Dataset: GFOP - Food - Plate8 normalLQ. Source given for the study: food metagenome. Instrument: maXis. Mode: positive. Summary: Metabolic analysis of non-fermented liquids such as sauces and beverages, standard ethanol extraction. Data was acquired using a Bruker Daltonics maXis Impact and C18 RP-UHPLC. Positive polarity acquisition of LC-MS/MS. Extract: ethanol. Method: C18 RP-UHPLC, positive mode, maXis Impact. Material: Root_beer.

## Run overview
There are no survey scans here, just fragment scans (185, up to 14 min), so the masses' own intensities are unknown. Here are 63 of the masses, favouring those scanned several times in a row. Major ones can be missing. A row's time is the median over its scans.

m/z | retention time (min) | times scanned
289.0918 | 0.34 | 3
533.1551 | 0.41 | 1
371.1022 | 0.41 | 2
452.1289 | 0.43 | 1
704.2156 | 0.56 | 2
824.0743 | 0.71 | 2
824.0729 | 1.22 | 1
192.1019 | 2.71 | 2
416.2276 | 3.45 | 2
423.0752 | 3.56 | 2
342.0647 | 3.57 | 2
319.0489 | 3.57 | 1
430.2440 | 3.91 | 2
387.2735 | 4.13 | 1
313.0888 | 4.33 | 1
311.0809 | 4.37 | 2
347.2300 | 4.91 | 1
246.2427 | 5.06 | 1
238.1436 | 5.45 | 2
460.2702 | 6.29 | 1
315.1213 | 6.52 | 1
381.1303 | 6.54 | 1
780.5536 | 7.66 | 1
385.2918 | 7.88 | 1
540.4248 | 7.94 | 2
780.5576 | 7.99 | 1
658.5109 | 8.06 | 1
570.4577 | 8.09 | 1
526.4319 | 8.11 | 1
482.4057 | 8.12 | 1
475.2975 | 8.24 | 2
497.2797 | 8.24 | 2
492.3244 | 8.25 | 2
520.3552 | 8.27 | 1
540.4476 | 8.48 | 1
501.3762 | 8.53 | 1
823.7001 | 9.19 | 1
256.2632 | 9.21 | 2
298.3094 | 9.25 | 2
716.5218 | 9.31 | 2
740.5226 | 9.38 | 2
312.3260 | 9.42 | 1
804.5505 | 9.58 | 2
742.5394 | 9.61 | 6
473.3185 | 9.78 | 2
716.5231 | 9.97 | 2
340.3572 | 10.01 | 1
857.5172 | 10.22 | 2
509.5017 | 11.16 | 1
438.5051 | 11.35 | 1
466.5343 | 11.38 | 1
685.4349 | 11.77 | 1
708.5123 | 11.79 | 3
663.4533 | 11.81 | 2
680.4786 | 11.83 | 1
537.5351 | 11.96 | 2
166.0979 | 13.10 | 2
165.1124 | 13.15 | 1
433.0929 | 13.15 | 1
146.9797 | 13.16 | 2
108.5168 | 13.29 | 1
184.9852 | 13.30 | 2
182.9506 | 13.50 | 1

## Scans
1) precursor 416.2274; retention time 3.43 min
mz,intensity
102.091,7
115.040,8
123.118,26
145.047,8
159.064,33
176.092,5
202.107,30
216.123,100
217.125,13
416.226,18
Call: C20H34NO8+; most likely C20H33NO8 as [M+H]+. No structure assigned. (p = 0.98).
Fragment ions: 102.091 C5H12NO+; 115.040 C5H7O3+; 123.118 C9H15+; 159.064 C7H11O4+; 176.092 C7H14NO4+; 202.107 C9H16NO4+; 216.123 C10H18NO4+; 416.226 C20H34NO8+ (precursor)
Possible structures for C20H33NO8 [M+H]+ (probability): COC(=O)CCC(=O)OCCN1C(C)(C)CC(OC(=O)CCC(=O)O)CC1(C)C (in silico) 17%; none of these 83%

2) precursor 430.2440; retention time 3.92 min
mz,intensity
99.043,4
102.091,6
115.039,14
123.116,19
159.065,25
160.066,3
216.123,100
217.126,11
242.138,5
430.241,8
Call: Likely COC(=O)CCC(=O)OCCN1C(C)(C)CC(OC(=O)CCC(=O)OC)CC1(C)C (C21H35NO8, [M+H]+). (p = 0.78).
Fragment ions: 99.043 C5H7O2+; 102.091 C5H12NO+; 115.039 C5H7O3+ (*C(=O)CCC(=O)OC); 123.116 C9H15+; 159.065 C7H11O4+ (*CCOC(=O)CCC(=O)OC); 216.123 C10H18NO4+; 242.138 C12H20NO4+; 430.241 C21H36NO8+ (precursor)
Possible structures for C21H35NO8 [M+H]+ (probability): COC(=O)CCC(=O)OCCN1C(C)(C)CC(OC(=O)CCC(=O)OC)CC1(C)C 78%; none of these 22%

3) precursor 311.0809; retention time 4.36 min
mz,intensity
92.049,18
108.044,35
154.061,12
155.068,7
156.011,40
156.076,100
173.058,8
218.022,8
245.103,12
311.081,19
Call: Likely Sulfadimethoxine, COc1cc(NS(=O)(=O)c2ccc(N)cc2)nc(OC)n1 (C12H14N4O4S, [M+H]+). (p = 0.79). Class: Benzene and substituted derivatives.
Fragment ions: 92.049 C6H6N+ (*c1ccc(N)cc1); 108.044 C6H6NO+; 154.061 C6H8N3O2+ (*Nc1cc(OC)nc(OC)n1); 156.011 C6H6NO2S+ (*S(=O)(=O)c1ccc(N)cc1); 156.076 C6H10N3O2+ (*Nc1cc(OC)nc(OC)n1); 218.022 C6H8N3O4S+ (*S(=O)(=O)Nc1cc(OC)nc(OC)n1); 245.103 C12H13N4O2+; 311.081 C12H15N4O4S+ (precursor)
Possible structures for C12H14N4O4S [M+H]+ (probability): Sulfadimethoxine, COc1cc(NS(=O)(=O)c2ccc(N)cc2)nc(OC)n1 79%; sulphamoprine, COc1cc(OC)nc(NS(=O)(=O)c2ccc(N)cc2)n1 9%; Sulfadoxine, COc1ncnc(NS(=O)(=O)c2ccc(N)cc2)c1OC 5%; none of these 7%

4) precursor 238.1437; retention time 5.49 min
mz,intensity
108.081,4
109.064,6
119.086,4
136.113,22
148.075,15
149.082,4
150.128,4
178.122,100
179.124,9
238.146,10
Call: C13H20NO3+; most likely C13H19NO3 as [M+H]+. No structure assigned. (p = 0.89).
Fragment ions: 108.081 C7H10N+; 109.064 C7H9O+; 119.086 C9H11+; 136.113 C9H14N+; 148.075 C9H10NO+; 150.128 C10H16N+; 178.122 C11H16NO+

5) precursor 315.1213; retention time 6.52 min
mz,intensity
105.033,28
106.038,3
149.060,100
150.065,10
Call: Likely Diethylene glycol dibenzoate, O=C(OCCOCCOC(=O)c1ccccc1)c1ccccc1 (C18H18O5, [M+H]+). (p = 0.84).
Fragment ions: 105.033 C7H5O+ benzoyl; 149.060 C9H9O2+ (*CCOC(=O)c1ccccc1)
Possible structures for C18H18O5 [M+H]+ (probability): Diethylene glycol dibenzoate, O=C(OCCOCCOC(=O)c1ccccc1)c1ccccc1 84%; none of these 16%

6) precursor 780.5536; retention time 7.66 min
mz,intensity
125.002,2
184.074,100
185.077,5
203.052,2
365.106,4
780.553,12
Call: Lipid: PC 36:5 (C44H78NO8P, [M+H]+).
Fragment ions: 184.074 C5H15NO4P+; 780.553 C44H79NO8P+ (precursor)

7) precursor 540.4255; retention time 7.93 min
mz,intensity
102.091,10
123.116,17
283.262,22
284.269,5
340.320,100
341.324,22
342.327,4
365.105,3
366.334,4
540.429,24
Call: C31H58NO6+; most likely C31H57NO6 as [M+H]+. No structure assigned. (p = 0.81).
Fragment ions: 102.091 C5H12NO+; 123.116 C9H15+; 283.262 C18H35O2+; 340.320 C21H42NO2+; 540.429 C31H58NO6+ (precursor)
Possible structures for C31H57NO6 [M+H]+ (probability): CCCCCCCCCCCCCCCC(=O)OCCN1C(C)(C)CC(OC(=O)CCC(=O)O)CC1(C)C (in silico) 23%; none of these 77%

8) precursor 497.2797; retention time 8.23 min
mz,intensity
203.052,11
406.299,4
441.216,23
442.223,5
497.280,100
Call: C28H43NaO4P+; most likely C28H43O4P as [M+Na]+. No structure assigned. (p = 0.84). Class: Organic phosphoric acids and derivatives. Another ion of the same compound would help confirm this.
Fragment ions: 441.216 C24H35NaO4P+; 442.223 C24H36NaO4P+•; 497.280 C28H43NaO4P+ (precursor)

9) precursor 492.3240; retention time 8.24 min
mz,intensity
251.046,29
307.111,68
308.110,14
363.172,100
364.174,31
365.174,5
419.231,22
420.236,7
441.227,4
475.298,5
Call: Appears at about the same time as scan 8, and together they fit one molecule, C28H43O4P, as [M+Na]+ there and [M+NH4]+ here. Tentatively bis(2,4-ditert-butylphenyl) hydrogen phosphate, CC(C)(C)c1ccc(OP(=O)(O)Oc2ccc(C(C)(C)C)cc2C(C)(C)C)c(C(C)(C)C)c1 (C28H43O4P, [M+NH4]+). (p = 0.63). Class: Organic phosphoric acids and derivatives.
Fragment ions: 251.046 C12H12O4P+; 307.111 C16H20O4P+; 363.172 C20H28O4P+; 419.231 C24H36O4P+; 475.298 C28H44O4P+
Possible structures for C28H43O4P [M+NH4]+ (probability): bis(2,4-ditert-butylphenyl) hydrogen phosphate, CC(C)(C)c1ccc(OP(=O)(O)Oc2ccc(C(C)(C)C)cc2C(C)(C)C)c(C(C)(C)C)c1 63%; bis(2,6-ditert-butylphenyl) hydrogen phosphate, CC(C)(C)c1cccc(C(C)(C)C)c1OP(=O)(O)Oc1c(C(C)(C)C)cccc1C(C)(C)C 4%; bis(3,5-ditert-butylphenyl) hydrogen phosphate, CC(C)(C)c1cc(OP(=O)(O)Oc2cc(C(C)(C)C)cc(C(C)(C)C)c2)cc(C(C)(C)C)c1 3%; none of these 30%

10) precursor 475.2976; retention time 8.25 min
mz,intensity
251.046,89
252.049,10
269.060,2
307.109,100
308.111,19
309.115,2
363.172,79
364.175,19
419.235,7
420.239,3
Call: Elutes with scan 9, and together they fit one molecule, C28H43O4P, as [M+NH4]+ there and [M+H]+ here. The ion is then C28H44O4P+.
Fragment ions: 251.046 C12H12O4P+; 307.109 C16H20O4P+; 363.172 C20H28O4P+; 419.235 C24H36O4P+

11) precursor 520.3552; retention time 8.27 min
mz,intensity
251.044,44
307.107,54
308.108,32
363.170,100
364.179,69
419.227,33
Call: Tentatively bis(2,4-ditert-butylphenyl) ethyl phosphate, CCOP(=O)(Oc1ccc(C(C)(C)C)cc1C(C)(C)C)Oc1ccc(C(C)(C)C)cc1C(C)(C)C (C30H47O4P, [M+NH4]+). (p = 0.66).
Fragment ions: 307.107 C16H20O4P+; 363.170 C20H28O4P+; 364.179 C20H29O4P+•
Possible structures for C30H47O4P [M+NH4]+ (probability): bis(2,4-ditert-butylphenyl) ethyl phosphate, CCOP(=O)(Oc1ccc(C(C)(C)C)cc1C(C)(C)C)Oc1ccc(C(C)(C)C)cc1C(C)(C)C 66%; none of these 34%

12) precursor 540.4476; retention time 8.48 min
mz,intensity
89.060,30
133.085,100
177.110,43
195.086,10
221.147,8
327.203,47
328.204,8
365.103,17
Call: Tentatively CCCCCCCCCCCCCCOCCOCCOCCOCCOCCOCCOCCO or a related isomer (C28H58O8, [M+NH4]+). (p = 0.58). Class: Organooxygen compounds.
Fragment ions: 195.086 C7H15O6+

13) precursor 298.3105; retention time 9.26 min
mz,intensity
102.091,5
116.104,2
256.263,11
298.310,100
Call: C19H40NO+; most likely C19H39NO as [M+H]+. No structure assigned. (p = 0.99).
Fragment ions: 102.091 C5H12NO+; 256.263 C16H34NO+; 298.310 C19H40NO+ (precursor)

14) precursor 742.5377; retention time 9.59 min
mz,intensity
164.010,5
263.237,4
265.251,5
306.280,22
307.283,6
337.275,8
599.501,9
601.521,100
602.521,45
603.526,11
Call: PE 36:3, C41H76NO8P, [M+H]+; phosphatidylethanolamine by its class-specific fragments.
Fragment ions: 164.010 C4H7NO4P+; 263.237 C18H31O+; 265.251 C18H33O+; 306.280 C20H36NO+; 599.501 C39H67O4+; 601.521 C39H69O4+; 602.521 C35H73NO4P+

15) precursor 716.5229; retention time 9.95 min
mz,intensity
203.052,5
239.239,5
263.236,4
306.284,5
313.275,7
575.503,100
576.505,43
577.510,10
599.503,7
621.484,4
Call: [M+H]+ of PE 34:2, C39H74NO8P (rule-based lipid annotation).
Fragment ions: 263.236 C18H31O+; 313.275 C19H37O3+; 575.503 C37H67O4+; 621.484 C34H70O7P+

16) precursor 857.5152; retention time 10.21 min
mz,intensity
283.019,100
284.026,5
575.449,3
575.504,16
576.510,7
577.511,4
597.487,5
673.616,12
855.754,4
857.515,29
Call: C43H79NaO13P+; most likely C43H79O13P as [M+Na]+. No structure assigned. (p = 0.96). Class: Glycerophospholipids.
Fragment ions: 575.504 C37H67O4+; 857.515 C43H79NaO13P+ (precursor)

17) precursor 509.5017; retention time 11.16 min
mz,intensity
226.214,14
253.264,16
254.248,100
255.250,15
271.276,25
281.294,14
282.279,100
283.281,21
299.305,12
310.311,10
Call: Tentatively N-[2-(tetradecanoylamino)ethyl]hexadecanamide, CCCCCCCCCCCCCCCC(=O)NCCNC(=O)CCCCCCCCCCCCC or a related isomer (C32H64N2O2, [M+H]+). (p = 0.50). Class: Fatty Acyls.
Fragment ions: 253.264 C16H33N2+; 254.248 C16H32NO+; 271.276 C16H35N2O+; 281.294 C18H37N2+; 282.279 C18H36NO+; 299.305 C18H39N2O+; 310.311 C20H40NO+

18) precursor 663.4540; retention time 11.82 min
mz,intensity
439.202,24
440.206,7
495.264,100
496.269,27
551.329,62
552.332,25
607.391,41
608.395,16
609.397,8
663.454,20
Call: [M+H]+ of Tris(2,4-di-tert-butylphenyl)phosphate (C42H63O4P); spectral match. CC(C)(C)c1ccc(OP(=O)(Oc2ccc(C(C)(C)C)cc2C(C)(C)C)Oc2ccc(C(C)(C)C)cc2C(C)(C)C)c(C(C)(C)C)c1. Class: Organic acids and derivatives / Organic phosphoric acids and derivatives.
Fragment ions: 439.202 C26H32O4P+; 495.264 C30H40O4P+; 551.329 C34H48O4P+; 607.391 C38H56O4P+; 663.454 C42H64O4P+ (precursor)

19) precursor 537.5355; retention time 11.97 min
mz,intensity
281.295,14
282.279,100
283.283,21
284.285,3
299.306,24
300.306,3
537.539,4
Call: Tentatively N-[2-(hexadecanoylamino)ethyl]hexadecanamide, CCCCCCCCCCCCCCCC(=O)NCCNC(=O)CCCCCCCCCCCCCCC or a related isomer (C34H68N2O2, [M+H]+). (p = 0.68). Class: Fatty Acyls.
Fragment ions: 281.295 C18H37N2+; 282.279 C18H36NO+; 299.306 C18H39N2O+; 537.539 C34H69N2O2+ (precursor)

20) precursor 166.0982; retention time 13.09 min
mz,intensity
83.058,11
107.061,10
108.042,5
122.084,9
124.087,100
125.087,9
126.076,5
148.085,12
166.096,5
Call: C8H12N3O+; most likely C8H11N3O as [M+H]+. No structure assigned. (p = 0.96). Class: Organonitrogen compounds.
Fragment ions: 107.061 C6H7N2+; 124.087 C6H10N3+; 166.096 C8H12N3O+ (precursor)
Possible structures for C8H11N3O [M+H]+ (probability): N-(4,6-dimethylpyrimidin-2-yl)acetamide, CC(=O)Nc1nc(C)cc(C)n1 5%; N-(2,5-dimethylpyrimidin-4-yl)acetamide, CC(=O)Nc1nc(C)ncc1C (in silico) 5%; none of these 90%

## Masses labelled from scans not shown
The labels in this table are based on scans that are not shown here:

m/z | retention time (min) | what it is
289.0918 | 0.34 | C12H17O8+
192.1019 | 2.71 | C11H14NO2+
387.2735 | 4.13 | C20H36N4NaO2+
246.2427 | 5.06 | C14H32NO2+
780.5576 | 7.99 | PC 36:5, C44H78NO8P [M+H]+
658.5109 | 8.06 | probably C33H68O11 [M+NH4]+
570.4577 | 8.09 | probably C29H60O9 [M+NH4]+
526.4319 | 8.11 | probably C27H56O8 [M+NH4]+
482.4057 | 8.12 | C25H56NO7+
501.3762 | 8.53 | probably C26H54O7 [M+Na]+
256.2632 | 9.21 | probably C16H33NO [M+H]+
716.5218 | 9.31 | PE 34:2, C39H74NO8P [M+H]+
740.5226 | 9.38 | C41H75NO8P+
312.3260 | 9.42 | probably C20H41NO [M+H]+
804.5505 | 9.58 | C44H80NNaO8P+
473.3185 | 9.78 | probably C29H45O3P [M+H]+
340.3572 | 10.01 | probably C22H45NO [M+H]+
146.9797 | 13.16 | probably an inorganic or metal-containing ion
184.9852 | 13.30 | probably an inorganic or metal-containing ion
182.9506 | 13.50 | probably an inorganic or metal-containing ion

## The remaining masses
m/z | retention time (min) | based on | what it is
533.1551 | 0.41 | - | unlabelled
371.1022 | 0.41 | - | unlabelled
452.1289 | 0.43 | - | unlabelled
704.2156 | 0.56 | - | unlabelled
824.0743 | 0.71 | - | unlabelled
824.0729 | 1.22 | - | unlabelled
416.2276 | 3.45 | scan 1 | probably C20H33NO8 [M+H]+
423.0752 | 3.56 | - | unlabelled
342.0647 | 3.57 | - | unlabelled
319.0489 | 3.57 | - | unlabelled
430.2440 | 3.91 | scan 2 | likely COC(=O)CCC(=O)OCCN1C(C)(C)CC(OC(=O)CCC(=O)OC)CC1(C)C, C21H35NO8 [M+H]+, usually a lab contaminant
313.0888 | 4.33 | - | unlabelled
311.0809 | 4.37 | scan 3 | likely Sulfadimethoxine, C12H14N4O4S [M+H]+, often an added standard
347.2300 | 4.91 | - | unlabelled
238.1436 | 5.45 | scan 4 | probably C13H19NO3 [M+H]+
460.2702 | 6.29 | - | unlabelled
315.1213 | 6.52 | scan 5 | likely Diethylene glycol dibenzoate, C18H18O5 [M+H]+, usually a lab contaminant
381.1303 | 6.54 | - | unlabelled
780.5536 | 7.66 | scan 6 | PC 36:5, C44H78NO8P [M+H]+
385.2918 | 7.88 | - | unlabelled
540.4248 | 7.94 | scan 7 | probably C31H57NO6 [M+H]+
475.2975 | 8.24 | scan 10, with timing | probably [M+H]+ of the molecule that gives 492.3244 (C28H43O4P), usually a lab contaminant
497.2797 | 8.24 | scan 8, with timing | probably [M+Na]+ of the molecule that gives 492.3244 (C28H43O4P), usually a lab contaminant
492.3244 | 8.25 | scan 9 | tentatively bis(2,4-ditert-butylphenyl) hydrogen phosphate, C28H43O4P [M+NH4]+, usually a lab contaminant
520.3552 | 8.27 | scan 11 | tentatively bis(2,4-ditert-butylphenyl) ethyl phosphate, C30H47O4P [M+NH4]+, usually a lab contaminant
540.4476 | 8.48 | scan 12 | tentatively CCCCCCCCCCCCCCOCCOCCOCCOCCOCCOCCOCCO or an isomer, C28H58O8 [M+NH4]+, usually a lab contaminant
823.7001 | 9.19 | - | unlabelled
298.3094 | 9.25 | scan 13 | probably C19H39NO [M+H]+
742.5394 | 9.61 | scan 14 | PE 36:3, C41H76NO8P [M+H]+
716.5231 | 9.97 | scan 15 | PE 34:2, C39H74NO8P [M+H]+
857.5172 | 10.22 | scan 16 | probably C43H79O13P [M+Na]+
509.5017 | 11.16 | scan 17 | tentatively N-[2-(tetradecanoylamino)ethyl]hexadecanamide or an isomer, C32H64N2O2 [M+H]+, usually a lab contaminant
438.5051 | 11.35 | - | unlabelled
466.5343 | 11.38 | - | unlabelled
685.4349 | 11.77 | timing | probably [M+Na]+ of the molecule that gives 663.4533 (putatively Tris(2,4-di-tert-butylphenyl)phosphate), usually a lab contaminant
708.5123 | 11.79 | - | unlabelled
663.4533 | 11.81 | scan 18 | putatively Tris(2,4-di-tert-butylphenyl)phosphate, C42H63O4P [M+H]+, usually a lab contaminant
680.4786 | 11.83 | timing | probably [M+NH4]+ of the molecule that gives 663.4533 (putatively Tris(2,4-di-tert-butylphenyl)phosphate), usually a lab contaminant
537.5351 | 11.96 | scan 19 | tentatively N-[2-(hexadecanoylamino)ethyl]hexadecanamide or an isomer, C34H68N2O2 [M+H]+, usually a lab contaminant
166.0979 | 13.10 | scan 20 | probably C8H11N3O [M+H]+
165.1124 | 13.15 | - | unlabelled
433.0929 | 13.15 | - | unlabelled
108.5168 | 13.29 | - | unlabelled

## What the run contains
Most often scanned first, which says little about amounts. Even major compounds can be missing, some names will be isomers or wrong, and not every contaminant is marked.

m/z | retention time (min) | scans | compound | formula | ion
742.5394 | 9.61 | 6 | PE 36:3 | C41H76NO8P | [M+H]+
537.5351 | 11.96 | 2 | tentatively N-[2-(hexadecanoylamino)ethyl]hexadecanamide or an isomer, usually a lab contaminant | C34H68N2O2 | [M+H]+
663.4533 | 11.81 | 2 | putatively Tris(2,4-di-tert-butylphenyl)phosphate, usually a lab contaminant | C42H63O4P | [M+H]+
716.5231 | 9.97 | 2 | PE 34:2 | C39H74NO8P | [M+H]+
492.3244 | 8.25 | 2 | tentatively bis(2,4-ditert-butylphenyl) hydrogen phosphate, usually a lab contaminant | C28H43O4P | [M+NH4]+
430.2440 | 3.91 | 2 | likely COC(=O)CCC(=O)OCCN1C(C)(C)CC(OC(=O)CCC(=O)OC)CC1(C)C, usually a lab contaminant | C21H35NO8 | [M+H]+
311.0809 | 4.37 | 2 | likely Sulfadimethoxine, often an added standard | C12H14N4O4S | [M+H]+
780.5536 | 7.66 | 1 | PC 36:5 | C44H78NO8P | [M+H]+
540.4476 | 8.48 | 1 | tentatively CCCCCCCCCCCCCCOCCOCCOCCOCCOCCOCCOCCO or an isomer, usually a lab contaminant | C28H58O8 | [M+NH4]+
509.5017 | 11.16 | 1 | tentatively N-[2-(tetradecanoylamino)ethyl]hexadecanamide or an isomer, usually a lab contaminant | C32H64N2O2 | [M+H]+
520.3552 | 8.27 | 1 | tentatively bis(2,4-ditert-butylphenyl) ethyl phosphate, usually a lab contaminant | C30H47O4P | [M+NH4]+
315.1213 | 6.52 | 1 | likely Diethylene glycol dibenzoate, usually a lab contaminant | C18H18O5 | [M+H]+